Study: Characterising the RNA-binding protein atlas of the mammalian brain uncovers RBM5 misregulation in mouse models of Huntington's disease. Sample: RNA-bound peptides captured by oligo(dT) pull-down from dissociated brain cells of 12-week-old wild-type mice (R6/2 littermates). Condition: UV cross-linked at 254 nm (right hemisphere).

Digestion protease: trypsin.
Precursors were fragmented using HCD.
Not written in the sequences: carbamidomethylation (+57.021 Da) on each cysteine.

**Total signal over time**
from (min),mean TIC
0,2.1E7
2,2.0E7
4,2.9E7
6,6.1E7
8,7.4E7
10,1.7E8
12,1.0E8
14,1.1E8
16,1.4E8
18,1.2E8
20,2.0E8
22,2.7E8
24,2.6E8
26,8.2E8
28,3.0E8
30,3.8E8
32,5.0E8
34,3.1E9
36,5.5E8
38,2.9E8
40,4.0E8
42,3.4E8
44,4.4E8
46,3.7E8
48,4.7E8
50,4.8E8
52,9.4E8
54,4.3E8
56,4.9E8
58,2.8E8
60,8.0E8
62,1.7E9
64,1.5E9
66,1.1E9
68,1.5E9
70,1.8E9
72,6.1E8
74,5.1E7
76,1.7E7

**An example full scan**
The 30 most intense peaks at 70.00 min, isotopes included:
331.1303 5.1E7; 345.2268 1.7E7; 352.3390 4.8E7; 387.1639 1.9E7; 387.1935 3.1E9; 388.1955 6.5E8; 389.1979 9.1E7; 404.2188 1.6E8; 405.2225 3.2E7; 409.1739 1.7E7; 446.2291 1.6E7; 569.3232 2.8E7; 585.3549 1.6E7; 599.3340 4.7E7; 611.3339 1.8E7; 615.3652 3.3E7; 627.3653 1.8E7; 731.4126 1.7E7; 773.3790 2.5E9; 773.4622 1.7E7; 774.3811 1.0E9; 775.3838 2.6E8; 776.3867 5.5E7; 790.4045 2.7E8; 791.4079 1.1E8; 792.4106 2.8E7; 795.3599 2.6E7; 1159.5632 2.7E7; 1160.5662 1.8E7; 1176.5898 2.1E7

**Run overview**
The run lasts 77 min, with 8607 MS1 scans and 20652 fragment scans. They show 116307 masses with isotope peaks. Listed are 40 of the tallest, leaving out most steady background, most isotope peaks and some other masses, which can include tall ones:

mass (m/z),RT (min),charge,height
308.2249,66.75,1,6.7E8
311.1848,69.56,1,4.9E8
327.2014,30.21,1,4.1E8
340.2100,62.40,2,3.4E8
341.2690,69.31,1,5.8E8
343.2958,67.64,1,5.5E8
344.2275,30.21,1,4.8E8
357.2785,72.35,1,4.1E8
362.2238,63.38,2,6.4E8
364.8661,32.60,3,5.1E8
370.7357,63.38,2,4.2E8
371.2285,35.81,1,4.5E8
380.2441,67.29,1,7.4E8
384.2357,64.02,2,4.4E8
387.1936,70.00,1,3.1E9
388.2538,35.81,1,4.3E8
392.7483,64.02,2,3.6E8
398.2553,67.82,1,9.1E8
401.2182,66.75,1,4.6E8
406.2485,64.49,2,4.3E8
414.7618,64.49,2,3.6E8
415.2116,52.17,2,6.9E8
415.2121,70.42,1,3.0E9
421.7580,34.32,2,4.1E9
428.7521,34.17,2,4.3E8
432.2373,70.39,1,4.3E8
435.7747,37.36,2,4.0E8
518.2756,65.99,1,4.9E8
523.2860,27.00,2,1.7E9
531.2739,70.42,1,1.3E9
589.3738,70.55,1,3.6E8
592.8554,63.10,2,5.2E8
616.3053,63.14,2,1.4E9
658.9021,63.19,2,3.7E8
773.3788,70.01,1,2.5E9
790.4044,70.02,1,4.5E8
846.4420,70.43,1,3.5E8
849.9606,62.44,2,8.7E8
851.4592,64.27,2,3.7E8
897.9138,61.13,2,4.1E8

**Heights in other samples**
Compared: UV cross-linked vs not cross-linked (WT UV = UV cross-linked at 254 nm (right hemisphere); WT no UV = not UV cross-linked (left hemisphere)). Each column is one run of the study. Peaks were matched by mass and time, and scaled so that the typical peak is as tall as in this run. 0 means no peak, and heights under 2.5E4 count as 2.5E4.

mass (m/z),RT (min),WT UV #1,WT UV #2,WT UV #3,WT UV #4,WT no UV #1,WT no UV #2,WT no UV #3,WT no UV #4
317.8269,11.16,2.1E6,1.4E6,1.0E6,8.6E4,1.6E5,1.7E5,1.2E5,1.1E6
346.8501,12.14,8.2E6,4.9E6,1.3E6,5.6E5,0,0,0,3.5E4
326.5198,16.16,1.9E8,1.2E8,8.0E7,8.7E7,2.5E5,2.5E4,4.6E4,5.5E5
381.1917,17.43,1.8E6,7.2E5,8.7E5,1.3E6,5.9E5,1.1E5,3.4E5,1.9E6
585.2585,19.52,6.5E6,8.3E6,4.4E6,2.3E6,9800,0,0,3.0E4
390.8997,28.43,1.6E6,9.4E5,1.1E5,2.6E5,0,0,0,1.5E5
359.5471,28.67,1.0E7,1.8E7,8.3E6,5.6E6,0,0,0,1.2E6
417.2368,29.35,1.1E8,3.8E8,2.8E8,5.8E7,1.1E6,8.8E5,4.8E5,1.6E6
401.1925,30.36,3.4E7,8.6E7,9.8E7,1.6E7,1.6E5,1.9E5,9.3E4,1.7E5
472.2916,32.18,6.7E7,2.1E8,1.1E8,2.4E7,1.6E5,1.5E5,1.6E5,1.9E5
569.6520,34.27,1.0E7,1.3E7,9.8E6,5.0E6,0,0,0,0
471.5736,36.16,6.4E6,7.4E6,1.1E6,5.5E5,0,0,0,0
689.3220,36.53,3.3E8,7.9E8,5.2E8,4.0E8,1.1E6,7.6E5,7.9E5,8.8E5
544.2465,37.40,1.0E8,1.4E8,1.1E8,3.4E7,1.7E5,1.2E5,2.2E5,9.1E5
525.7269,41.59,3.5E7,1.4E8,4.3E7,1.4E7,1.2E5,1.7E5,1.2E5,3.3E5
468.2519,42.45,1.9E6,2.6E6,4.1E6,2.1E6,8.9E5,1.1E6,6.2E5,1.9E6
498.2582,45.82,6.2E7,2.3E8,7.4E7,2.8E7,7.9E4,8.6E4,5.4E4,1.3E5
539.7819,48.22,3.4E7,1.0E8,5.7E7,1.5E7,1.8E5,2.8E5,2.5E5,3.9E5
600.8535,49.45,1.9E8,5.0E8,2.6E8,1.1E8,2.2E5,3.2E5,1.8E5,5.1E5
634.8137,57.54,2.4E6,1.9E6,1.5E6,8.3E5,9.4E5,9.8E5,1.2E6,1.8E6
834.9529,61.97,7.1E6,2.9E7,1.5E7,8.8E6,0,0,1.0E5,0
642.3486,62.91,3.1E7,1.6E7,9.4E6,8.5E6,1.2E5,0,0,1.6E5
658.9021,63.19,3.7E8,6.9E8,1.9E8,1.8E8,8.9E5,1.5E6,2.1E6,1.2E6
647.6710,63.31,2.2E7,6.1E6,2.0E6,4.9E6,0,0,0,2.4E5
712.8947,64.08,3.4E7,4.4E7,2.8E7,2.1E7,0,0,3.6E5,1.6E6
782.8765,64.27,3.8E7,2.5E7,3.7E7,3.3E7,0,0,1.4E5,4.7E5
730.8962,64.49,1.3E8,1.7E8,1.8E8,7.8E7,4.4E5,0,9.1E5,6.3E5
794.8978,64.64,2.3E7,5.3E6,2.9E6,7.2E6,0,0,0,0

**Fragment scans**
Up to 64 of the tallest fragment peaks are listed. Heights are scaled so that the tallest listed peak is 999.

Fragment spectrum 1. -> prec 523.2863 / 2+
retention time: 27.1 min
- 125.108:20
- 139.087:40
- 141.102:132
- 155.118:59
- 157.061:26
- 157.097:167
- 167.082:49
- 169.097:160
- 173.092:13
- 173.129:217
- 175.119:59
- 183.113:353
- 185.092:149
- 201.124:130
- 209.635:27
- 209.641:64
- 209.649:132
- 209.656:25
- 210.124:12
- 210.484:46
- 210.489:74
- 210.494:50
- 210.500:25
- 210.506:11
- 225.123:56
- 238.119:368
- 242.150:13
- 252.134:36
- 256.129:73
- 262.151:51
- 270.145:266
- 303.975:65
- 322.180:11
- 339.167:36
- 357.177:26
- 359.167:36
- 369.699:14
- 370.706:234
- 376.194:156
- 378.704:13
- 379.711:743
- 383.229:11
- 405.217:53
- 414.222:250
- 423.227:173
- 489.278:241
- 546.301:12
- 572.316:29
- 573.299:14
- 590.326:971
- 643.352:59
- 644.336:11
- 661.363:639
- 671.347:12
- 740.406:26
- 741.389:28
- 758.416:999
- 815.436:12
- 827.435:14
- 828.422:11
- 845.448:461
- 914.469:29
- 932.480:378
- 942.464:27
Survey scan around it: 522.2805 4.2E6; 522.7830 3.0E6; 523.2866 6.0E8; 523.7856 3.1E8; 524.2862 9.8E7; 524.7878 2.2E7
Annotated peaks:
- 175.119: y1+ +R
- 262.151: y2+ +S
- 376.194: y3+ +N
- 489.278: y4+ +L
- 590.326: y5+ +T
- 661.363: y6+ +A
- 758.416: y7+ +P
- 379.711: y7++
- 845.448: y8+ +S
- 423.227: y8++
- 932.480: y9+ +S
- 201.124: b2+ +LS
- 359.167: y3-NH3+
- 572.316: y5-H2O+
- 573.299: y5-NH3+
- 643.352: y6-H2O+
- 644.336: y6-NH3+
- 322.180: y6-H2O++
- 740.406: y7-H2O+
- 741.389: y7-NH3+
- 370.706: y7-H2O++
- 827.435: y8-H2O+
- 828.422: y8-NH3+
- 414.222: y8-H2O++
- 914.469: y9-H2O+
- 183.113: b2-H2O+
- 270.145: b3-H2O+
- 173.129: a2+
- 141.102: int. PA-CO
- 157.097: int. SP-CO
- 167.082: int. SP-H2O
- 169.097: int. PA
- 173.092: int. AT
- 185.092: int. SP
- 238.119: int. SPA-H2O
- 256.129: int. SPA
- 357.177: int. SPAT
- 383.229: int. PATL
ID: LSSPATLNSR
Posterior probability: 0.99
Alternatives: nothing close
Protein: Trypsin (P00761, Sus scrofa), a common contaminant

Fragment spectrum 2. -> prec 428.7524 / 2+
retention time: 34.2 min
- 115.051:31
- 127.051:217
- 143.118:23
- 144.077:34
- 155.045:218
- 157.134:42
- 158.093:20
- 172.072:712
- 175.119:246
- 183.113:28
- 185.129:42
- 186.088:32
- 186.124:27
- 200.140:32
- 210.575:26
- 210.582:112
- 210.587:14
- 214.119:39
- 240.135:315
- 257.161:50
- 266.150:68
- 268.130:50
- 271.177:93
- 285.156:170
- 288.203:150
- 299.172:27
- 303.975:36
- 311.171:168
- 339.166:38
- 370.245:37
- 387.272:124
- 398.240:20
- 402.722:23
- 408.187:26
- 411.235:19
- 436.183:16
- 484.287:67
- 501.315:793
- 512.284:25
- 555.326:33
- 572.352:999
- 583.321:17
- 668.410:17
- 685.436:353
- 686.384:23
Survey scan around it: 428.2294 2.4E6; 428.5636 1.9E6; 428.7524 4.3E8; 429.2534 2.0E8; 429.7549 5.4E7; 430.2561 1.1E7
Annotated peaks:
- 175.119: y1+ +R
- 288.203: y2+ +I
- 387.272: y3+ +V
- 501.315: y4+ +N
- 572.352: y5+ +A
- 685.436: y6+ +L
- 172.072: b2+ +GN
- 285.156: b3+ +L
- 158.093: y1-NH3+
- 271.177: y2-NH3+
- 370.245: y3-NH3+
- 484.287: y4-NH3+
- 555.326: y5-NH3+
- 668.410: y6-NH3+
- 155.045: b2-NH3+
- 268.130: b3-NH3+
- 339.166: b4-NH3+
- 144.077: a2+
- 257.161: a3+
- 157.134: int. LA-CO
- 185.129: int. LA
- 186.088: int. AN
- 186.124: int. NV-CO
- 214.119: int. NV
- 299.172: int. NLA
- 398.240: int. LANV
ID: GNLANVIR
Posterior probability: 0.99
Alternatives: nothing close
Protein: ADP/ATP translocase 1 (Slc25a4, P48962) (or a close relative)

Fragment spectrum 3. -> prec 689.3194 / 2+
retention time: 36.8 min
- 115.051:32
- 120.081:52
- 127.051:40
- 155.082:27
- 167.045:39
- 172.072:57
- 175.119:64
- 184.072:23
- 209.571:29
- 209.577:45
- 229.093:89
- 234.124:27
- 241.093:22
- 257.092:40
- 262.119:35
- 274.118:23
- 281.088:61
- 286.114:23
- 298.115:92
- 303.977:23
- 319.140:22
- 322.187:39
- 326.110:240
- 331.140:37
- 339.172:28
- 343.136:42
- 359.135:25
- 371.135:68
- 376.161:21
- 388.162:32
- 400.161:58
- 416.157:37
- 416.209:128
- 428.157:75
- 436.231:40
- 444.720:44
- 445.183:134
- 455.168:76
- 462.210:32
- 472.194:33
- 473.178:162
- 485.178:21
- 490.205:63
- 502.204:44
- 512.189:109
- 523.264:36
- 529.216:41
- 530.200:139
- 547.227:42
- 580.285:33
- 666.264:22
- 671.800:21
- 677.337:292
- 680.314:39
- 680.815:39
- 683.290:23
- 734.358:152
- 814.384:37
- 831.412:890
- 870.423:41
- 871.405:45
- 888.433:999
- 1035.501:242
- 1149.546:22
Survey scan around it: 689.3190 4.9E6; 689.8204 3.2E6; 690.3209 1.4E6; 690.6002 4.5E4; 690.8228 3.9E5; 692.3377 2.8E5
Annotated peaks:
- 175.119: y1+ +R
- 322.187: y2+ +F
- 436.231: y3+ +N
- 523.264: y4+ +S
- 580.285: y5+ +G
- 677.337: y6+ +P
- 734.358: y7+ +G
- 831.412: y8+ +P
- 416.209: y8++
- 888.433: y9+ +G
- 444.720: y9++
- 1035.501: y10+ +F
- 1149.546: y11+ +N
- 115.051: b2+ +GG
- 172.072: b3+ +G
- 229.093: b4+ +G
- 343.136: b5+ +N
- 490.205: b6+ +F
- 547.227: b7+ +G
- 814.384: y8-NH3+
- 870.423: y9-H2O+
- 871.405: y9-NH3+
- 326.110: b5-NH3+
- 472.194: b6-H2O+
- 473.178: b6-NH3+
- 529.216: b7-H2O+
- 530.200: b7-NH3+
- 683.290: b9-H2O+
- 462.210: a6+
- 680.314: p-H2O++
- 155.082: int. GP
- 234.124: int. NF-CO
- 262.119: int. NF
- 286.114: int. GGGN
- 319.140: int. GNF
- 376.161: int. GGNF
- 120.081: Imm-F
- 680.815: p-H2O++ isotope
ID: GGGGNFGPGPGSNFR
Posterior probability: 0.99
Alternatives: nothing close
Protein: Heterogeneous nuclear ribonucleoproteins A2/B1 (Hnrnpa2b1, O88569)

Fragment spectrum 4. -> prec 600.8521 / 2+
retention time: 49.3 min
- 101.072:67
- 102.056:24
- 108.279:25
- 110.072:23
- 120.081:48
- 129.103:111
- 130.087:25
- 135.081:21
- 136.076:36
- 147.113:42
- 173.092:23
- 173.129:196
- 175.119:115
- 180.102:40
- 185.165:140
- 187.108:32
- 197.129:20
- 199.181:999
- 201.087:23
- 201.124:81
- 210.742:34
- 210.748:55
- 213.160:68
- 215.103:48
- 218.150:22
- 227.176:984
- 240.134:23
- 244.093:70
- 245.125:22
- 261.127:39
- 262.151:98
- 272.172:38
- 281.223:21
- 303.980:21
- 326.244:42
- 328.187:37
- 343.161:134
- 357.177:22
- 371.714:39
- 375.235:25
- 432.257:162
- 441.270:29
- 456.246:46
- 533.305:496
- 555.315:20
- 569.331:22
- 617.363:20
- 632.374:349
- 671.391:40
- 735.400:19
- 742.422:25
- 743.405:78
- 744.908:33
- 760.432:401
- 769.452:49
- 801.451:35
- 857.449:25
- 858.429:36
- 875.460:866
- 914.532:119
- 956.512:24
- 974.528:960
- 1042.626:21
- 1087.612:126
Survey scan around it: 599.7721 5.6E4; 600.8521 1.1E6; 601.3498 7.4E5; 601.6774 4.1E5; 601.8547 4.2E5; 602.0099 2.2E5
Annotated peaks:
- 175.119: y1+ +R
- 262.151: y2+ +S
- 375.235: y3+ +I
- 432.257: y4+ +G
- 533.305: y5+ +T
- 632.374: y6+ +V
- 760.432: y7+ +Q
- 875.460: y8+ +D
- 974.528: y9+ +V
- 1087.612: y10+ +L
- 227.176: b2+ +IL
- 326.244: b3+ +V
- 441.270: b4+ +D
- 569.331: b5+ +Q
- 769.452: b7+ +VT
- 245.125: y2-NH3+
- 742.422: y7-H2O+
- 743.405: y7-NH3+
- 371.714: y7-H2O++
- 857.449: y8-H2O+
- 858.429: y8-NH3+
- 956.512: y9-H2O+
- 199.181: a2+
- 173.129: int. VT-CO
- 185.165: int. LV-CO
- 187.108: int. VD-CO
- 201.124: int. VT
- 213.160: int. LV
- 215.103: int. VD
- 244.093: int. DQ
- 328.187: int. LVD
- 343.161: int. VDQ
- 456.246: int. LVDQ
- 101.072: Imm-Q
ID: ILVDQVTGISR
Posterior probability: 0.99
Alternatives: nothing close
Protein: ELAV-like protein 2 (Elavl2, Q60899)

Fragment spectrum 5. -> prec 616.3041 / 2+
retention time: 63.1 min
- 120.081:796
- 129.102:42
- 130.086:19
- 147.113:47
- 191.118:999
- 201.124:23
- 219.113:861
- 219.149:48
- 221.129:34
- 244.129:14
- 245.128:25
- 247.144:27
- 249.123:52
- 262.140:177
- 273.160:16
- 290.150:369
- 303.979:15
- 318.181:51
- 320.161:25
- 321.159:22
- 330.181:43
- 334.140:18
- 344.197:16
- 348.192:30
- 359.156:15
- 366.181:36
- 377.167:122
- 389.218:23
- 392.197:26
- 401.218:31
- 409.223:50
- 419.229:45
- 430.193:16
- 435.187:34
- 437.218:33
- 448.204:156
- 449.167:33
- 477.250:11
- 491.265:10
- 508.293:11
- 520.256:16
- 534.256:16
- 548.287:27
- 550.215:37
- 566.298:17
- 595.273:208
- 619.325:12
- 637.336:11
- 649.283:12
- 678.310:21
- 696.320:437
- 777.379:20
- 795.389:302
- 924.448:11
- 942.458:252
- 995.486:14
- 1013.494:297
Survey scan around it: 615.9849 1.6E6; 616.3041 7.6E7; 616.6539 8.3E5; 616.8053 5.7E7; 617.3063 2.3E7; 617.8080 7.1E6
Annotated peaks:
- 147.113: y1+ +K
- 262.140: y2+ +D
- 377.167: y3+ +D
- 448.204: y4+ +A
- 595.273: y5+ +F
- 696.320: y6+ +T
- 795.389: y7+ +V
- 942.458: y8+ +F
- 1013.494: y9+ +A
- 219.113: b2+ +AF
- 290.150: b3+ +A
- 437.218: b4+ +F
- 637.336: b6+ +VT
- 129.102: y1-H2O+
- 130.086: y1-NH3+
- 244.129: y2-H2O+
- 359.156: y3-H2O+
- 430.193: y4-H2O+
- 678.310: y6-H2O+
- 777.379: y7-H2O+
- 924.448: y8-H2O+
- 995.486: y9-H2O+
- 619.325: b6-H2O+
- 191.118: a2+
- 409.223: a4+
- 201.124: int. VT
- 219.149: int. FV-CO
- 221.129: int. TF-CO
- 247.144: int. FV
- 249.123: int. TF
- 318.181: int. AFV
- 320.161: int. TFA
- 330.181: int. FVT-H2O
- 334.140: int. FAD
- 348.192: int. FVT
- 366.181: int. FAF
- 419.229: int. AFVT
- 435.187: int. TFAD
- 449.167: int. FADD
- 120.081: Imm-F
ID: AFAFVTFADDK
Posterior probability: 0.99
Alternatives: nothing close
Protein: TAR DNA-binding protein 43 (Tardbp, Q921F2)

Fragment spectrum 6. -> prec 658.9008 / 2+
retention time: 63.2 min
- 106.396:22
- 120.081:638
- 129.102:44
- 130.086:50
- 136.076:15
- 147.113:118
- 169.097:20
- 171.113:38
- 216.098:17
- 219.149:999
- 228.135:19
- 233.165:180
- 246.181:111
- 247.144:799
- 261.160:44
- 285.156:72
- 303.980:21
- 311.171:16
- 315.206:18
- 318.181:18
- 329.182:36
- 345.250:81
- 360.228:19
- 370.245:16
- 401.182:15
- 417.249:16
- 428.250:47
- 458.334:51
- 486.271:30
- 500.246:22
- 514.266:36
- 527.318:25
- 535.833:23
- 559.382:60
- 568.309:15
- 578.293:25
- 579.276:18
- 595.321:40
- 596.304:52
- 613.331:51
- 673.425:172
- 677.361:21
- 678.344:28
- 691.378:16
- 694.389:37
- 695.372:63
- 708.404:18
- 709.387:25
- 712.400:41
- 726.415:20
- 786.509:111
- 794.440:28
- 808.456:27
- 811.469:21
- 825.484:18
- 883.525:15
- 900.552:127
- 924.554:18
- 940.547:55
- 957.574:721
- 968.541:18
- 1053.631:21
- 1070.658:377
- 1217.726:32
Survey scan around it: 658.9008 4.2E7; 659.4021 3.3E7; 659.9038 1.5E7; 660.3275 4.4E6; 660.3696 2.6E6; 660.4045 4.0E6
Annotated peaks:
- 147.113: y1+ +K
- 246.181: y2+ +V
- 345.250: y3+ +V
- 458.334: y4+ +L
- 559.382: y5+ +T
- 673.425: y6+ +N
- 786.509: y7+ +L
- 900.552: y8+ +N
- 957.574: y9+ +G
- 1070.658: y10+ +I
- 535.833: y10++
- 1217.726: y11+ +F
- 247.144: b2+ +VF
- 360.228: b3+ +I
- 417.249: b4+ +G
- 129.102: y1-H2O+
- 130.086: y1-NH3+
- 883.525: y8-NH3+
- 940.547: y9-NH3+
- 1053.631: y10-NH3+
- 527.318: y10-NH3++
- 514.266: b5-NH3+
- 219.149: a2+
- 171.113: int. IG
- 216.098: int. NT
- 228.135: int. NL
- 233.165: int. FI-CO
- 261.160: int. FI
- 285.156: int. IGN
- 311.171: int. LNT-H2O
- 318.181: int. FIG
- 329.182: int. LNT
- 428.250: int. NTLV
- 120.081: Imm-F
ID: VFIGNLNTLVVK
Posterior probability: 0.99
Alternatives: nothing close
Protein: Heterogeneous nuclear ribonucleoproteins C1/C2 (Hnrnpc, Q9Z204)

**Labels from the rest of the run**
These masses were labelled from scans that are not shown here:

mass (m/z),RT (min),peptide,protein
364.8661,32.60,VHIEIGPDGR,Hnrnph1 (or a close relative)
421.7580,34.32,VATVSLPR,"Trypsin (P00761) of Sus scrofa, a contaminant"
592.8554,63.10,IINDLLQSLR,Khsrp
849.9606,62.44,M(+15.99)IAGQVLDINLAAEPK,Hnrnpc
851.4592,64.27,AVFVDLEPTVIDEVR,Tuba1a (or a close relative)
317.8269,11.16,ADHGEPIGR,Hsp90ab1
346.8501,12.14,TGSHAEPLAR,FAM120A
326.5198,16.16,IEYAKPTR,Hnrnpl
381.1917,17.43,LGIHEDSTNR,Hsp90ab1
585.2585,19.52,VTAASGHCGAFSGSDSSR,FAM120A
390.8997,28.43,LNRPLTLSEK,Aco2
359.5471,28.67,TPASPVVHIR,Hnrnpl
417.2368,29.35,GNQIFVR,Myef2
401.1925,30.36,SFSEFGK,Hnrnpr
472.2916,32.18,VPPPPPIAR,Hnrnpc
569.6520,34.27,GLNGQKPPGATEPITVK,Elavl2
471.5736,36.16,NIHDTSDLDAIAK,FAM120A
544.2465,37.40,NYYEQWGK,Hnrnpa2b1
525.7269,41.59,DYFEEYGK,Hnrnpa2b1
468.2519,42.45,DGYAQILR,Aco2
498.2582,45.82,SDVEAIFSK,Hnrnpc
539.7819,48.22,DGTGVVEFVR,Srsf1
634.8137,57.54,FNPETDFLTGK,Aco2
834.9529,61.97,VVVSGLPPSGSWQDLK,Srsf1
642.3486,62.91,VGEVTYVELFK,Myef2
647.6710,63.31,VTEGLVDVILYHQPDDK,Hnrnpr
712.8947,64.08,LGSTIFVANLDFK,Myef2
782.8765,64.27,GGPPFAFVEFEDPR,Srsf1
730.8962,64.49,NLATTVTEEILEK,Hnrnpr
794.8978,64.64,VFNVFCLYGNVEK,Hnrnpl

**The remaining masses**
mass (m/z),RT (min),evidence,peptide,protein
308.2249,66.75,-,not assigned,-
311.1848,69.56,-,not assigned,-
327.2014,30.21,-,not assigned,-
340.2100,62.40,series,"likely an ethoxylated polymer, in a series 44.026 Da apart in neutral mass",-
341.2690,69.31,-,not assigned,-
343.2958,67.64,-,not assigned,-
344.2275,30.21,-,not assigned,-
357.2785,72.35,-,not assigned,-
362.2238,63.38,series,"likely an ethoxylated polymer, in a series 44.026 Da apart in neutral mass",-
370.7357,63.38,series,"likely an ethoxylated polymer, in a series 44.026 Da apart in neutral mass",-
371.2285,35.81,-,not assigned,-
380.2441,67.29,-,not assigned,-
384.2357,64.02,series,"likely an ethoxylated polymer, in a series 44.026 Da apart in neutral mass",-
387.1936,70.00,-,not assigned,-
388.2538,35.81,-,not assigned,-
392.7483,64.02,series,"likely an ethoxylated polymer, in a series 44.026 Da apart in neutral mass",-
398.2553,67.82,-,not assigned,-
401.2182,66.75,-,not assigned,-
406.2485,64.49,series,"likely an ethoxylated polymer, in a series 44.026 Da apart in neutral mass",-
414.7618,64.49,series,"likely an ethoxylated polymer, in a series 44.026 Da apart in neutral mass",-
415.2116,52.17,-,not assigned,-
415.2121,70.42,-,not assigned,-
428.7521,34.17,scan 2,GNLANVIR,Slc25a4 (or a close relative)
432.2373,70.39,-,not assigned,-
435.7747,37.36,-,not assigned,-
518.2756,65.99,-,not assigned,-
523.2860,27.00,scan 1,LSSPATLNSR,"Trypsin (P00761) of Sus scrofa, a contaminant"
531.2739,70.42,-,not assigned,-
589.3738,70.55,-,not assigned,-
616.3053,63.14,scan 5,AFAFVTFADDK,Tardbp
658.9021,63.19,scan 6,VFIGNLNTLVVK,Hnrnpc
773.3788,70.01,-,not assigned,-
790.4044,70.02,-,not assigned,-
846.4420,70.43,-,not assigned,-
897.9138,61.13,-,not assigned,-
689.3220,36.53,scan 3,GGGGNFGPGPGSNFR,Hnrnpa2b1
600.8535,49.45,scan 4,ILVDQVTGISR,Elavl2

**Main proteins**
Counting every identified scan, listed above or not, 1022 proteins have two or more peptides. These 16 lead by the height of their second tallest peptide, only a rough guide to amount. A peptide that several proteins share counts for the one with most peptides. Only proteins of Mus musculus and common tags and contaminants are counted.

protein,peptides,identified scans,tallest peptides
"Trypsin (P00761, Sus scrofa), a common contaminant",18,58,4.1E9 1.7E9 1.2E8
"Heterogeneous nuclear ribonucleoproteins C1/C2 (Hnrnpc, Q9Z204)",21,59,8.7E8 3.7E8 3.0E8
"Heterogeneous nuclear ribonucleoproteins A2/B1 (Hnrnpa2b1, O88569)",35,98,3.4E8 3.3E8 2.8E8
"Heterogeneous nuclear ribonucleoprotein H (Hnrnph1, O35737)",23,105,5.1E8 2.7E8 2.2E8
"ELAV-like protein 1 (Elavl1, P70372)",19,75,3.4E8 2.7E8 1.8E8
"Heterogeneous nuclear ribonucleoprotein Q (Syncrip, Q7TMK9)",31,69,4.3E8 2.7E8 7.4E7
"ADP/ATP translocase 1 (Slc25a4, P48962)",17,26,4.3E8 2.3E8 8.0E7
"ELAV-like protein 3 (Elavl3, Q60900)",14,34,2.5E8 2.1E8 1.0E8
"Serine/arginine-rich splicing factor 3 (Srsf3, P84104)",10,23,2.1E8 2.0E8 1.1E8
"Heterogeneous nuclear ribonucleoprotein K (Hnrnpk, P61979)",28,71,3.2E8 1.5E8 1.4E8
"ELAV-like protein 4 (Elavl4, Q61701)",28,62,1.9E8 1.4E8 1.1E8
"Heterogeneous nuclear ribonucleoprotein Q (Hnrnpr, Q8VHM5)",14,28,1.5E8 1.3E8 3.4E7
"Actin, cytoplasmic 2 (Actg1, P63260) (or a close relative)",24,43,1.2E8 1.2E8 7.9E7
"Histone H2B type 1-C/E/G (H2bc4, Q6ZWY9) (or a close relative)",8,15,2.6E8 1.1E8 8.9E6
"Albumin (ALB, P02769, Bos taurus), a common contaminant",45,119,1.5E8 1.0E8 9.3E7
"Myelin expression factor 2 (Myef2, Q8C854)",32,78,1.1E8 1.0E8 8.8E7

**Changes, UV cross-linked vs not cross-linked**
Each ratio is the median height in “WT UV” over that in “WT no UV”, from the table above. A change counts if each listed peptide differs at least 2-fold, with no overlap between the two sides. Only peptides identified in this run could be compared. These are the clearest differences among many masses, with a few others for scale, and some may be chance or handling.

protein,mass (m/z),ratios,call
"ELAV-like protein 2 (Elavl2, Q60899)","600.8535, 569.6520","830, over 400",more in WT UV
"Heterogeneous nuclear ribonucleoproteins C1/C2 (Hnrnpc, Q9Z204)","658.9021, 472.2916, 498.2582","210, 550, 820",more in WT UV
"Heterogeneous nuclear ribonucleoproteins A2/B1 (Hnrnpa2b1, O88569)","689.3220, 544.2465, 525.7269","550, 540, 270",more in WT UV
"Serine/arginine-rich splicing factor 1 (Srsf1, Q6PDM2)","782.8765, 539.7819, 834.9529","420, 170, over 480",more in WT UV
"Heterogeneous nuclear ribonucleoprotein L (Hnrnpl, Q8R081)","326.5198, 794.8978, 359.5471","700, over 250, over 370",more in WT UV
"Heterogeneous nuclear ribonucleoprotein Q (Hnrnpr, Q8VHM5)","730.8962, 401.1925, 647.6710","280, 360, over 220",more in WT UV
"Myelin expression factor 2 (Myef2, Q8C854)","417.2368, 712.8947, 642.3486","200, 160, 180",more in WT UV
"Constitutive coactivator of PPAR-gamma-like protein 1 (FAM120A, Q6A0A9)","346.8501, 585.2585, 471.5736","over 120, over 220, over 150",more in WT UV
"Heat shock protein HSP 90-beta (Hsp90ab1, P11499)","317.8269, 381.1917","7.3, 2.3",not clearly different
"Aconitate hydratase, mitochondrial (Aco2, Q99KI0)","634.8137, 468.2519, 390.8997","1.6, 2.4, over 24",not clearly different

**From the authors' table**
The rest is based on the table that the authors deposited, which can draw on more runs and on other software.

## UV cross-linked RNA-binding peptides from wild-type mouse brain cells

Brain cells were gently dissociated from each hemisphere of wild-type mice. Cells from one hemisphere were UV-irradiated at 254 nm to covalently link proteins to the RNA they contact, and cells from the other hemisphere were left untreated. After lysis and LysC digestion, polyadenylated RNA and the peptides cross-linked to it were captured on oligo(dT) beads, released with RNase and identified by mass spectrometry, so that enrichment marks RNA-binding regions.

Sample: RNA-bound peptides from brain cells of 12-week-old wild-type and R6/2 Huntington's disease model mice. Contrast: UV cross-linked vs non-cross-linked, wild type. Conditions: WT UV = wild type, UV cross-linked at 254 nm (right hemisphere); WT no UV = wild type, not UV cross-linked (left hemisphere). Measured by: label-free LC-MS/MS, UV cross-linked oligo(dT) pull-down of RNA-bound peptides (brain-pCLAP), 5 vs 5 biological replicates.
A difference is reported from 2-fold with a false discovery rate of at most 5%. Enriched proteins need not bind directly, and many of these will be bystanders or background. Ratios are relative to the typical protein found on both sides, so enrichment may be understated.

Of 1741 proteins compared, 278 were enriched.

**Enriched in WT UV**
Fubp3 (Far upstream element (FUSE) binding protein 3) [A2AJ72]: 1300-fold, 5/5 agree, q=1e-08; Rbm15 (RNA-binding protein 15) [Q0VBL3]: 1200-fold, 5/5 agree, q=3e-08; Elavl3 (ELAV-like protein 3) [Q60900]: 790-fold, 5/5 agree, q=3e-05; Srsf2 (Serine/arginine-rich splicing factor 2) [Q62093]: 660-fold, 5/5 agree, q=3e-07; Celf1 (CUGBP Elav-like family member 1) [P28659]: 650-fold, 5/5 agree, q=4e-08; Purg (Purine-rich element-binding protein gamma) [Q8R4E6]: 620-fold, 5/5 agree, q=5e-06; Rpl18a (Large ribosomal subunit protein eL20) [P62717]: 560-fold, 5/5 agree, q=6e-06; Khsrp (Far upstream element-binding protein 2) [Q3U0V1]: 550-fold, 5/5 agree, q=2e-08; Raly (RNA-binding protein Raly) [Q64012]: 520-fold, 5/5 agree, q=2e-06; Rbfox3 (RNA binding protein fox-1 homolog 3) [Q8BIF2]: 510-fold, 5/5 agree, q=1e-08; Elavl4 (ELAV-like protein 4) [Q61701]: 460-fold, 5/5 agree, q=2e-08; Hnrnpll (Heterogeneous nuclear ribonucleoprotein L-like) [Q921F4]: 440-fold, 5/5 agree, q=4e-08; Tra2b (Transformer-2 protein homolog beta) [P62996]: 420-fold, 5/5 agree, q=3e-07; Rps24 (Small ribosomal subunit protein eS24) [P62849]: 410-fold, 5/5 agree, q=1e-06; Srsf7 (Serine/arginine-rich splicing factor 7) [Q8BL97]: 370-fold, 5/5 agree, q=8e-07; Ptbp2 (Polypyrimidine tract-binding protein 2) [Q91Z31]: 360-fold, 5/5 agree, q=2e-06; Celf2 (CUGBP Elav-like family member 2) [Q9Z0H4]: 350-fold, 5/5 agree, q=3e-09; Elavl1 (ELAV-like protein 1) [P70372]: 340-fold, 5/5 agree, q=1e-08; Fyttd1 (UAP56-interacting factor) [Q91Z49]: 310-fold, 5/5 agree, q=1e-06; Hnrnpdl (Heterogeneous nuclear ribonucleoprotein D-like) [D3YTQ3]: 290-fold, 5/5 agree, q=1e-08; Elavl2 (ELAV-like protein 2) [Q60899]: 280-fold, 5/5 agree, q=8e-08; Mrps5 (Small ribosomal subunit protein uS5m) [Q99N87]: 270-fold, 5/5 agree, q=5e-05; Rbm22 (Pre-mRNA-splicing factor RBM22) [Q8BHS3]: 260-fold, 5/5 agree, q=4e-08.
Hnrnph3 (Heterogeneous nuclear ribonucleoprotein H3) [D3Z3N4]: 240-fold, 5/5 agree, q=5e-09; Hnrnpa3 (Heterogeneous nuclear ribonucleoprotein A3) [Q8BG05]: 240-fold, 5/5 agree, q=8e-08; Hnrnpc (Heterogeneous nuclear ribonucleoproteins C1/C2) [Q9Z204]: 230-fold, 5/5 agree, q=9e-09; Hnrnpf (Heterogeneous nuclear ribonucleoprotein F) [Q9Z2X1]: 230-fold, 5/5 agree, q=8e-07; Ptbp1 (Polypyrimidine tract-binding protein 1) [P17225]: 220-fold, 5/5 agree, q=1e-05; Csde1 (Cold shock domain-containing protein E1) [Q91W50]: 190-fold, 5/5 agree, q=9e-07; Znf326 (DBIRD complex subunit ZNF326) [O88291]: 190-fold, 5/5 agree, q=1e-05; Ssr3 (Translocon-associated protein subunit gamma) [Q9DCF9]: 180-fold, 5/5 agree, q=5e-06; FAM120A (Constitutive coactivator of PPAR-gamma-like protein 1) [Q6A0A9]: 180-fold, 5/5 agree, q=3e-08; Rbm14 (RNA-binding protein 14) [Q8C2Q3]: 170-fold, 5/5 agree, q=1e-06; Mbnl1 (Muscleblind-like protein 1) [Q9JKP5]: 170-fold, 5/5 agree, q=3e-05; Ralyl (RNA-binding Raly-like protein) [Q8BTF8]: 170-fold, 5/5 agree, q=7e-06; Poldip3 (Polymerase delta-interacting protein 3) [Q8BG81]: 150-fold, 5/5 agree, q=4e-07; Pspc1 (Paraspeckle component 1) [Q8R326]: 150-fold, 5/5 agree, q=1e-06; Rbm10 (RNA-binding protein 10) [Q99KG3]: 140-fold, 5/5 agree, q=1e-05; Hnrnpl (Heterogeneous nuclear ribonucleoprotein L) [Q8R081]: 140-fold, 5/5 agree, q=2e-08; Rpl8 (Large ribosomal subunit protein uL2) [P62918]: 130-fold, 5/5 agree, q=2e-06; Msi2 (RNA-binding protein Musashi homolog 2) [Q920Q6]: 130-fold, 5/5 agree, q=5e-06; Hnrnpr (Heterogeneous nuclear ribonucleoprotein Q) [Q8VHM5]: 130-fold, 5/5 agree, q=2e-09; Nono (Non-POU domain-containing octamer-binding protein) [Q99K48]: 120-fold, 5/5 agree, q=4e-07; Purb (Transcriptional regulator protein Pur-beta) [O35295]: 120-fold, 5/5 agree, q=3e-08; Myef2 (Myelin expression factor 2) [Q8C854]: 110-fold, 5/5 agree, q=2e-09; Hnrnpa2b1 (Heterogeneous nuclear ribonucleoproteins A2/B1) [O88569]: 110-fold, 5/5 agree, q=1e-08.
Tardbp (TAR DNA-binding protein 43) [Q921F2]: 110-fold, 5/5 agree, q=1e-09; Hnrnpa1 (Heterogeneous nuclear ribonucleoprotein A1) [P49312]: 110-fold, 5/5 agree, q=2e-07; Pum1 (Pumilio homolog 1) [Q80U78]: 110-fold, 5/5 agree, q=1e-06; Ilf3 (Interleukin enhancer-binding factor 3) [Q9Z1X4]: 100-fold, 5/5 agree, q=1e-06; Srsf6 (Serine/arginine-rich splicing factor 6) [Q3TWW8]: 99-fold, 5/5 agree, q=8e-08; Khdrbs1 (KH domain-containing, RNA-binding, signal transduction-associated protein 1) [Q60749]: 97-fold, 5/5 agree, q=0.0003; Hnrnph2 (Heterogeneous nuclear ribonucleoprotein H2) [P70333]: 93-fold, 5/5 agree, q=2e-07; Rbmx (RNA-binding motif protein, X chromosome) [Q9WV02]: 92-fold, 5/5 agree, q=1e-06; Rps2 (Small ribosomal subunit protein uS5) [P25444]: 92-fold, 5/5 agree, q=1e-05; Syncrip (Heterogeneous nuclear ribonucleoprotein Q) [Q7TMK9]: 91-fold, 5/5 agree, q=1e-08; Pura (Transcriptional activator protein Pur-alpha) [P42669]: 89-fold, 5/5 agree, q=6e-08; Mrps30 (Large ribosomal subunit protein mL65) [Q9D0G0]: 88-fold, 5/5 agree, q=1e-06; Fus (RNA-binding protein FUS) [P56959]: 86-fold, 5/5 agree, q=3e-05; Srsf3 (Serine/arginine-rich splicing factor 3) [P84104]: 83-fold, 5/5 agree, q=3e-09; Srsf1 (Serine/arginine-rich splicing factor 1) [Q6PDM2]: 83-fold, 5/5 agree, q=5e-06; Fxr2 (RNA-binding protein FXR2) [Q9WVR4]: 82-fold, 5/5 agree, q=8e-07; Tial1 (Nucleolysin TIAR) [P70318]: 82-fold, 5/5 agree, q=1e-08; Fam120c (Constitutive coactivator of PPAR-gamma-like protein 2) [Q8C3F2]: 82-fold, 5/5 agree, q=6e-07; Hnrnpd (Heterogeneous nuclear ribonucleoprotein D0) [Q60668]: 80-fold, 5/5 agree, q=6e-08; Larp4b (La-related protein 4B) [Q6A0A2]: 80-fold, 5/5 agree, q=3e-05; Snd1 (Staphylococcal nuclease domain-containing protein 1) [Q78PY7]: 73-fold, 5/5 agree, q=3e-06; Rbm15b (Putative RNA-binding protein 15B) [Q6PHZ5]: 71-fold, 5/5 agree, q=1e-06; Serbp1 (SERPINE1 mRNA-binding protein 1) [Q9CY58]: 69-fold, 5/5 agree, q=2e-05.
Rps26 (Small ribosomal subunit protein eS26) [P62855]: 66-fold, 5/5 agree, q=9e-08; Larp4 (La-related protein 4) [Q8BWW4]: 65-fold, 5/5 agree, q=5e-05; Rbmxl1 (RNA binding motif protein, X-linked-like-1) [Q91VM5]: 64-fold, 5/5 agree, q=4e-08; Puf60 (Poly(U)-binding-splicing factor PUF60) [Q3UEB3]: 63-fold, 5/5 agree, q=5e-07; Hnrnpab (Heterogeneous nuclear ribonucleoprotein A/B) [Q99020]: 63-fold, 5/5 agree, q=4e-05; Cpsf7 (Cleavage and polyadenylation specificity factor subunit 7) [Q8BTV2]: 60-fold, 5/5 agree, q=2e-05; Hnrnph1 (Heterogeneous nuclear ribonucleoprotein H) [O35737]: 60-fold, 5/5 agree, q=1e-08; Srsf4 (Serine/arginine-rich splicing factor 4) [Q8VE97]: 60-fold, 5/5 agree, q=1e-05; Hnrnpm (Heterogeneous nuclear ribonucleoprotein M) [Q9D0E1]: 59-fold, 5/5 agree, q=3e-08; Srsf10 (Serine/arginine-rich splicing factor 10) [Q9R0U0]: 58-fold, 5/5 agree, q=7e-06; Grsf1 (G-rich sequence factor 1) [Q8C5Q4]: 58-fold, 5/5 agree, q=0.0003; Sec61a2 (Protein transport protein Sec61 subunit alpha isoform 2) [Q9JLR1]: 56-fold, 5/5 agree, q=4e-05; Pcbp2 (Poly(rC)-binding protein 2) [Q61990]: 55-fold, 5/5 agree, q=2e-07; Fau (Ubiquitin-like FUBI-ribosomal protein eS30 fusion protein) [P62862]: 53-fold, 5/5 agree, q=6e-05; Pcbp3 (Poly(rC)-binding protein 3) [P57722]: 53-fold, 5/5 agree, q=4e-06; Mrpl23 (Large ribosomal subunit protein uL23m) [O35972]: 52-fold, 5/5 agree, q=6e-06; G3bp2 (Ras GTPase-activating protein-binding protein 2) [P97379]: 51-fold, 5/5 agree, q=0.0003; Arl6ip5 (PRA1 family protein 3) [Q8R5J9]: 51-fold, 5/5 agree, q=0.001; Hnrnpk (Heterogeneous nuclear ribonucleoprotein K) [P61979]: 50-fold, 5/5 agree, q=3e-09; Nova1 (RNA-binding protein Nova-1) [Q9JKN6]: 50-fold, 5/5 agree, q=0.0004; Eif3g (Eukaryotic translation initiation factor 3 subunit G) [Q9Z1D1]: 49-fold, 5/5 agree, q=0.003; Safb (Scaffold attachment factor B1) [D3YXK2]: 49-fold, 5/5 agree, q=3e-05; Sltm (SAFB-like transcription modulator) [Q8CH25]: 48-fold, 5/5 agree, q=1e-05.
Rpl22 (Large ribosomal subunit protein eL22) [P67984]: 48-fold, 5/5 agree, q=3e-05; Upf1 (Regulator of nonsense transcripts 1) [Q9EPU0]: 48-fold, 5/5 agree, q=5e-06; Ptcd3 (Small ribosomal subunit protein mS39) [Q14C51]: 48-fold, 5/5 agree, q=6e-05; Eif4b (Eukaryotic translation initiation factor 4B) [Q8BGD9]: 46-fold, 5/5 agree, q=1e-06; Nxf1 (Nuclear RNA export factor 1) [Q99JX7]: 44-fold, 5/5 agree, q=0.001; Pnn (Pinin) [O35691]: 44-fold, 5/5 agree, q=2e-05; Mrpl9 (Large ribosomal subunit protein bL9m) [Q99N94]: 43-fold, 5/5 agree, q=0.002; Eif4g1 (Eukaryotic translation initiation factor 4 gamma 1) [Q6NZJ6]: 42-fold, 5/5 agree, q=0.003; Dhx9 (ATP-dependent RNA helicase A) [O70133]: 41-fold, 5/5 agree, q=1e-06; Srsf12 (Serine and arginine-rich splicing factor 12) [A3KG57]: 41-fold, 5/5 agree, q=2e-07; Zfr (Zinc finger RNA-binding protein) [O88532]: 40-fold, 5/5 agree, q=2e-05; Sfpq (Splicing factor, proline- and glutamine-rich) [Q8VIJ6]: 40-fold, 5/5 agree, q=2e-07; Cpeb3 (Cytoplasmic polyadenylation element-binding protein 3) [Q7TN99]: 40-fold, 5/5 agree, q=6e-06; Ythdf3 (YTH domain-containing family protein 3) [Q8BYK6]: 39-fold, 5/5 agree, q=0.002; Pum2 (Pumilio homolog 2) [Q80U58]: 39-fold, 5/5 agree, q=0.0002; Larp1 (La-related protein 1) [Q6ZQ58]: 36-fold, 5/5 agree, q=0.0003; Dhx30 (ATP-dependent RNA helicase DHX30) [Q99PU8]: 36-fold, 5/5 agree, q=1e-06; Pabpn1 (Polyadenylate-binding protein 2) [Q8CCS6]: 35-fold, 5/5 agree, q=3e-05; Hdlbp (Vigilin) [Q8VDJ3]: 35-fold, 5/5 agree, q=4e-05; Dhx15 (ATP-dependent RNA helicase DHX15) [O35286]: 33-fold, 5/5 agree, q=7e-05; Rpl24 (Large ribosomal subunit protein eL24) [Q8BP67]: 31-fold, 5/5 agree, q=6e-06; Rps10 (Small ribosomal subunit protein eS10) [P63325]: 27-fold, 5/5 agree, q=0.0001; Rnps1 (RNA-binding protein with serine-rich domain 1) [Q99M28]: 26-fold, 5/5 agree, q=0.0001.
Pabpc4 (Polyadenylate-binding protein) [Q6PHQ9]: 24-fold, 5/5 agree, q=8e-06; Rpl30 (Large ribosomal subunit protein eL30) [P62889]: 23-fold, 4/4 agree, q=0.002; Prrc2c (Protein PRRC2C) [Q3TLH4]: 23-fold, 5/5 agree, q=0.002; Hnrnpa0 (Heterogeneous nuclear ribonucleoprotein A0) [Q9CX86]: 22-fold, 5/5 agree, q=3e-05; Rps15 (Small ribosomal subunit protein uS19) [P62843]: 22-fold, 5/5 agree, q=0.0005; Rpl19 (Large ribosomal subunit protein eL19) [P84099]: 21-fold, 5/5 agree, q=0.001; Ddx5 (Probable ATP-dependent RNA helicase DDX5) [Q61656]: 21-fold, 5/5 agree, q=2e-06; Hnrnpul2 (Heterogeneous nuclear ribonucleoprotein U-like protein 2) [Q00PI9]: 21-fold, 5/5 agree, q=1e-05; Rpl31 (Large ribosomal subunit protein eL31) [P62900]: 20-fold, 5/5 agree, q=0.0009; Rps14 (Small ribosomal subunit protein uS11) [P62264]: 20-fold, 5/5 agree, q=0.0004; Mrpl22 (Large ribosomal subunit protein uL22m) [Q8BU88]: 19-fold, 5/5 agree, q=0.005; Rbm5 (RNA-binding protein 5) [Q91YE7]: 18-fold, 5/5 agree, q=0.01; Hnrnpul1 (Heterogeneous nuclear ribonucleoprotein U-like protein 1) [Q8VDM6]: 18-fold, 5/5 agree, q=0.0002; Mrpl44 (Large ribosomal subunit protein mL44) [Q9CY73]: 18-fold, 5/5 agree, q=0.0004; Slc2a1 (Solute carrier family 2, facilitated glucose transporter member 1) [P17809]: 18-fold, 5/5 agree, q=0.0005; Tcf25 (Ribosome quality control complex subunit TCF25) [Q8R3L2]: 17-fold, 5/5 agree, q=0.0003; Rps3 (Small ribosomal subunit protein uS3) [P62908]: 17-fold, 5/5 agree, q=2e-07; Flna (Filamin-A) [Q8BTM8]: 16-fold, 5/5 agree, q=0.0007; Map4 (Microtubule-associated protein 4) [P27546]: 15-fold, 5/5 agree, q=0.009; Ago2 (Protein argonaute-2) [Q8CJG0]: 15-fold, 5/5 agree, q=0.02; Top1 (DNA topoisomerase 1) [Q04750]: 15-fold, 5/5 agree, q=0.003; Thrap3 (Thyroid hormone receptor-associated protein 3) [Q569Z6]: 14-fold, 5/5 agree, q=0.02; Dad1 (Dolichyl-diphosphooligosaccharide--protein glycosyltransferase subunit DAD1) [P61804]: 14-fold, 5/5 agree, q=0.009.
U2af2 (Splicing factor U2AF 65 kDa subunit) [P26369]: 14-fold, 5/5 agree, q=3e-06; Rpl34 (Large ribosomal subunit protein eL34) [Q9D1R9]: 14-fold, 5/5 agree, q=0.003; Sap18 (Histone deacetylase complex subunit SAP18) [O55128]: 14-fold, 5/5 agree, q=0.03; Rpl14 (Large ribosomal subunit protein eL14) [Q9CR57]: 14-fold, 5/5 agree, q=1e-05; Pabpc1 (Polyadenylate-binding protein 1) [P29341]: 13-fold, 5/5 agree, q=2e-05; Eif4h (Eukaryotic translation initiation factor 4H) [Q9WUK2]: 13-fold, 5/5 agree, q=0.0003; U2surp (U2 snRNP-associated SURP motif-containing protein) [Q6NV83]: 13-fold, 5/5 agree, q=1e-05; Rpl27a (Large ribosomal subunit protein uL15) [P14115]: 13-fold, 5/5 agree, q=0.003; Rps28 (Small ribosomal subunit protein eS28) [P62858]: 13-fold, 5/5 agree, q=1e-06; Fam241b (Protein FAM241B) [Q9D882]: 13-fold, 5/5 agree, q=0.005; Rbm39 (RNA-binding protein 39) [Q8VH51]: 13-fold, 5/5 agree, q=1e-06; Ckap4 (Cytoskeleton-associated protein 4) [Q8BMK4]: 12-fold, 5/5 agree, q=0.001; Zfr2 (Zinc finger RNA binding protein 2) [E9Q5M4]: 12-fold, 5/5 agree, q=0.0001; Nudt21 (Cleavage and polyadenylation specificity factor subunit 5) [Q9CQF3]: 12-fold, 5/5 agree, q=0.0002; Mrps26 (Small ribosomal subunit protein mS26) [Q80ZS3]: 12-fold, 5/5 agree, q=0.0007; Matr3 (Matrin-3) [Q8K310]: 12-fold, 5/5 agree, q=1e-07; Strbp (Spermatid perinuclear RNA-binding protein) [Q91WM1]: 11-fold, 5/5 agree, q=0.007; Snrpg (Small nuclear ribonucleoprotein G) [P62309]: 11-fold, 5/5 agree, q=1e-06; Rpl10/Rpl10l (Large ribosomal subunit protein uL16) [Q6ZWV3]: 11-fold, 5/5 agree, q=0.005; Taco1 (Translational activator of cytochrome c oxidase 1) [Q8K0Z7]: 11-fold, 5/5 agree, q=6e-05; Pa2g4 (Proliferation-associated protein 2G4) [P50580]: 10-fold, 5/5 agree, q=0.02; Rpl6 (Large ribosomal subunit protein eL6) [P47911]: 10-fold, 5/5 agree, q=0.001; Eif3d (Eukaryotic translation initiation factor 3 subunit D) [O70194]: 10-fold, 5/5 agree, q=0.0009.
Ddx17 (Probable ATP-dependent RNA helicase DDX17) [Q501J6]: 9.5-fold, 5/5 agree, q=3e-05; Ilf2 (Interleukin enhancer-binding factor 2) [Q9CXY6]: 9.1-fold, 5/5 agree, q=3e-06; Rps8 (Small ribosomal subunit protein eS8) [P62242]: 8.9-fold, 5/5 agree, q=0.0005; Praf2 (PRA1 family protein 2) [Q9JIG8]: 8.6-fold, 5/5 agree, q=7e-05; Hnrnpu (Heterogeneous nuclear ribonucleoprotein U) [Q8VEK3]: 8.5-fold, 5/5 agree, q=4e-05; Rps3a (Small ribosomal subunit protein eS1) [P97351]: 8.3-fold, 5/5 agree, q=0.009; Aqr (RNA helicase aquarius) [Q8CFQ3]: 8-fold, 5/5 agree, q=0.003; Cldn11 (Claudin-11) [Q60771]: 7.7-fold, 5/5 agree, q=0.008; Eif3c (Eukaryotic translation initiation factor 3 subunit C) [Q8R1B4]: 7.4-fold, 5/5 agree, q=5e-05; Son (Protein SON) [Q9QX47]: 7.1-fold, 5/5 agree, q=0.008; Rpl7 (Large ribosomal subunit protein uL30) [P14148]: 7-fold, 5/5 agree, q=0.0001; Ddx3x/D1Pas1 (ATP-dependent RNA helicase DDX3X) [Q62167]: 7-fold, 5/5 agree, q=1e-05; Lrpprc (Leucine-rich PPR motif-containing protein, mitochondrial) [Q6PB66]: 6.7-fold, 5/5 agree, q=0.0002; Ccar2 (Cell cycle and apoptosis regulator protein 2) [Q8VDP4]: 6.5-fold, 5/5 agree, q=0.007; Rpl27 (Large ribosomal subunit protein eL27) [P61358]: 6.4-fold, 5/5 agree, q=0.003; Pcbp1 (Poly(rC)-binding protein 1) [P60335]: 6.3-fold, 5/5 agree, q=0.002; Rpl18 (Large ribosomal subunit protein eL18) [P35980]: 6.3-fold, 5/5 agree, q=0.03; Ylpm1 (YLP motif-containing protein 1) [Q9R0I7]: 6.1-fold, 5/5 agree, q=0.007; Eif3a (Eukaryotic translation initiation factor 3 subunit A) [P23116]: 5.7-fold, 5/5 agree, q=0.01; Ubap2l (Ubiquitin-associated protein 2-like) [Q80X50]: 5.7-fold, 5/5 agree, q=0.02; Myo5a (Unconventional myosin-Va) [Q99104]: 5.7-fold, 5/5 agree, q=4e-05; Lmtk3 (Serine/threonine-protein kinase LMTK3) [Q5XJV6]: 5.6-fold, 5/5 agree, q=0.004; Ncl (Nucleolin) [P09405]: 5.5-fold, 5/5 agree, q=0.03.
Ccdc177 (Coiled-coil domain-containing protein 177) [Q3UHB8]: 5.1-fold, 5/5 agree, q=0.01; Mblac2 (Acyl-coenzyme A thioesterase MBLAC2) [Q8BL86]: 5.1-fold, 5/5 agree, q=0.05; Rtn1 (Reticulon-1) [Q8K0T0]: 4.7-fold, 5/5 agree, q=0.02; Rpl3 (Large ribosomal subunit protein uL3) [P27659]: 4.5-fold, 5/5 agree, q=0.0007; Rps18 (Small ribosomal subunit protein uS13) [P62270]: 4.5-fold, 5/5 agree, q=0.01; Qki (KH domain-containing RNA-binding protein QKI) [Q9QYS9]: 4.5-fold, 5/5 agree, q=0.009; Sf3b1 (Splicing factor 3B subunit 1) [Q99NB9]: 4.4-fold, 5/5 agree, q=0.03; Bri3bp (BRI3-binding protein) [Q8BXV2]: 4.2-fold, 5/5 agree, q=0.03; Rpl35 (Large ribosomal subunit protein uL29) [Q6ZWV7]: 4.2-fold, 5/5 agree, q=0.02; Rbfox1/Rbfox2 (RNA binding protein fox-1 homolog 1) [Q9JJ43]: 4.2-fold, 5/5 agree, q=0.006; Kalrn (Kalirin) [A2CG49]: 4.1-fold, 5/5 agree, q=0.009; Edf1 (Endothelial differentiation-related factor 1) [Q9JMG1]: 4-fold, 5/5 agree, q=0.02; Rpl13 (Large ribosomal subunit protein eL13) [P47963]: 4-fold, 5/5 agree, q=0.02; Ddx39b/Ddx39a (Spliceosome RNA helicase Ddx39b) [Q9Z1N5]: 3.8-fold, 5/5 agree, q=0.002; Syp (Synaptophysin) [Q62277]: 3.8-fold, 5/5 agree, q=0.03; Rps11 (Small ribosomal subunit protein uS17) [P62281]: 3.6-fold, 5/5 agree, q=0.003; Pgrmc2 (Membrane-associated progesterone receptor component 2) [Q80UU9]: 3.6-fold, 5/5 agree, q=0.04; Slc17a7 (Vesicular glutamate transporter 1) [Q3TXX4]: 3.6-fold, 5/5 agree, q=0.04; Actr3 (Actin-related protein 3) [Q99JY9]: 3.3-fold, 5/5 agree, q=0.04; Rpl5 (Large ribosomal subunit protein uL18) [P47962]: 3.1-fold, 5/5 agree, q=0.05; Sv2a (Synaptic vesicle glycoprotein 2A) [Q9JIS5]: 3-fold, 5/5 agree, q=0.009; Rps13 (Small ribosomal subunit protein uS15) [P62301]: 2.8-fold, 5/5 agree, q=0.03; Atp2a2 (Sarcoplasmic/endoplasmic reticulum calcium ATPase 2) [O55143]: 2.5-fold, 5/5 agree, q=0.02.
Atp1b1 (Sodium/potassium-transporting ATPase subunit beta-1) [P14094]: 2.4-fold, 5/5 agree, q=0.006; Tmx2 (Thioredoxin-related transmembrane protein 2) [Q9D710]: 2.3-fold, 5/5 agree, q=0.04.

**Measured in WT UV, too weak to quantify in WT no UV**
Rbm3 (RNA-binding protein 3) [O89086]: 5/5 replicates; Ybx1 (Y-box-binding protein 1) [P62960]: 5/5 replicates; Cirbp (Cold-inducible RNA-binding protein) [P60824]: 5/5 replicates; Celf6 (CUGBP Elav-like family member 6) [Q7TN33]: 5/5 replicates; Prrc2a (Protein PRRC2A) [Q7TSC1]: 5/5 replicates; Mrpl41 (Large ribosomal subunit protein mL41) [Q9CQN7]: 5/5 replicates; Srsf5 (Serine/arginine-rich splicing factor 5) [O35326]: 5/5 replicates; R3hdm2 (R3H domain-containing protein 2) [Q80TM6]: 5/5 replicates; Msi1 (RNA-binding protein Musashi homolog 1) [Q61474]: 5/5 replicates; Tia1 (Cytotoxic granule associated RNA binding protein TIA1) [P52912]: 5/5 replicates; Rbfox2 (RNA binding protein fox-1 homolog 2) [Q8BP71]: 5/5 replicates; Celf5 (CUGBP, Elav-like family member 5) [D3Z4T1]: 5/5 replicates; G3bp1 (Ras GTPase-activating protein-binding protein 1) [P97855]: 5/5 replicates.
R3hdm1 (R3H domain containing 1) [Q80ZH9]: 5/5 replicates; Cpsf6 (Cleavage and polyadenylation specificity factor subunit 6) [Q6NVF9]: 5/5 replicates; Cnbp (CCHC-type zinc finger nucleic acid binding protein) [P53996]: 5/5 replicates; Mbnl2 (Muscleblind-like protein 2) [Q8C181]: 5/5 replicates; Tra2a (Transformer-2 protein homolog alpha) [Q6PFR5]: 5/5 replicates; U2af1 (Splicing factor U2AF 35 kDa subunit) [Q9D883]: 5/5 replicates; Wdr33 (pre-mRNA 3' end processing protein WDR33) [Q8K4P0]: 5/5 replicates; Khdrbs2 (KH domain-containing, RNA-binding, signal transduction-associated protein 2) [Q9WU01]: 5/5 replicates; Stau1 (Double-stranded RNA-binding protein Staufen homolog 1) [Q9Z108]: 5/5 replicates; Lsm14b (Protein LSM14 homolog B) [Q8CGC4]: 5/5 replicates; Zc3h14 (Zinc finger CCCH domain-containing protein 14) [Q8BJ05]: 5/5 replicates; Ewsr1 (RNA-binding protein EWS) [Q61545]: 5/5 replicates; Akap8 (A-kinase anchor protein 8) [Q9DBR0]: 5/5 replicates.
Rbm6 (RNA binding motif protein 6) [S4R1W5]: 5/5 replicates; Mrpl19 (Large ribosomal subunit protein bL19m) [Q9D338]: 5/5 replicates; Srrt (Serrate RNA effector molecule homolog) [Q99MR6]: 5/5 replicates; Mex3c (RNA-binding E3 ubiquitin-protein ligase MEX3C) [Q05A36]: 5/5 replicates; Akap8l (A-kinase anchor protein 8-like) [Q9R0L7]: 5/5 replicates; Stt3a (Dolichyl-diphosphooligosaccharide--protein glycosyltransferase subunit STT3A) [P46978]: 5/5 replicates; Dus3l (tRNA-dihydrouridine(47) synthase [NAD(P)(+)]-like) [Q91XI1]: 5/5 replicates; Sec61b (Protein transport protein Sec61 subunit beta) [Q9CQS8]: 5/5 replicates; Ythdc1 (YTH domain-containing protein 1) [E9Q5K9]: 5/5 replicates; Mrpl47 (Large ribosomal subunit protein uL29m) [Q8K2Y7]: 5/5 replicates; Usp10 (Ubiquitin carboxyl-terminal hydrolase 10) [P52479]: 5/5 replicates; Rpl21 (Large ribosomal subunit protein eL21) [O09167]: 5/5 replicates; Rpusd4 (Pseudouridylate synthase RPUSD4, mitochondrial) [Q9CWX4]: 5/5 replicates.
Sf3b4 (Splicing factor 3B subunit 4) [Q8QZY9]: 5/5 replicates; Pcbp4 (Poly(rC)-binding protein 4) [P57724]: 5/5 replicates; Cpeb1 (Cytoplasmic polyadenylation element-binding protein 1) [P70166]: 5/5 replicates; Zcchc24 (Zinc finger CCHC domain-containing protein 24) [B2RVL6]: 5/5 replicates; Rpl37 (Large ribosomal subunit protein eL37) [Q9D823]: 4/5 replicates; Secisbp2l (Selenocysteine insertion sequence-binding protein 2-like) [Q6A098]: 5/5 replicates; Sarnp (SAP domain-containing ribonucleoprotein) [Q9D1J3]: 5/5 replicates; Polr2b (DNA-directed RNA polymerase II subunit RPB2) [Q8CFI7]: 5/5 replicates; Tecr (Very-long-chain enoyl-CoA reductase) [Q9CY27]: 5/5 replicates; Ccdc9 (Coiled-coil domain-containing protein 9) [Q8VC31]: 5/5 replicates; Tdrd3 (Tudor domain-containing protein 3) [Q91W18]: 5/5 replicates; Stt3b (Dolichyl-diphosphooligosaccharide--protein glycosyltransferase subunit STT3B) [Q3TDQ1]: 5/5 replicates; Rpl22l1 (Ribosomal protein eL22-like 1) [Q9D7S7]: 5/5 replicates.
Mrps11 (Small ribosomal subunit protein uS11m) [Q9DCA2]: 5/5 replicates; Mrps15 (Small ribosomal subunit protein uS15m) [Q9DC71]: 5/5 replicates; Mrpl57 (Large ribosomal subunit protein mL63) [Q9CQF8]: 5/5 replicates; Fmr1 (Fragile X messenger ribonucleoprotein 1) [P35922]: 5/5 replicates; Dgat1 (Diacylglycerol O-acyltransferase 1) [Q9Z2A7]: 5/5 replicates; Mov10 (Putative helicase MOV-10) [P23249]: 5/5 replicates; Ctif (CBP80/20-dependent translation initiation factor) [Q6PEE2]: 5/5 replicates; Rbm4b (RNA-binding protein 4B) [Q8VE92]: 5/5 replicates; Cpsf4 (Cleavage and polyadenylation specificity factor subunit 4) [Q8BQZ5]: 5/5 replicates; Armc9 (LisH domain-containing protein ARMC9) [Q9D2I5]: 4/5 replicates; Dhx29 (ATP-dependent RNA helicase DHX29) [Q6PGC1]: 5/5 replicates; Rbms1 (RNA-binding motif, single-stranded-interacting protein 1) [Q91W59]: 4/5 replicates; Mfap1 (Microfibrillar-associated protein 1) [Q9CQU1]: 5/5 replicates.
Wdr36 (WD repeat domain 36) [Q3TA68]: 5/5 replicates; Mrpl2 (Large ribosomal subunit protein uL2m) [Q9D773]: 5/5 replicates; Safb2 (Scaffold attachment factor B2) [Q80YR5]: 5/5 replicates; Rbm47 (RNA-binding protein 47) [Q91WT8]: 5/5 replicates.

Enrichment depends on UV, and the list is dominated by canonical RNA-binding proteins. Neuron-specific regulators stand out, including Elavl2, Elavl3 and Elavl4, Rbfox3, Ptbp2, Celf5 and Celf6, together with hnRNPs, SR proteins and ribosomal proteins. Fold changes are very large because these peptides are barely detected without cross-linking.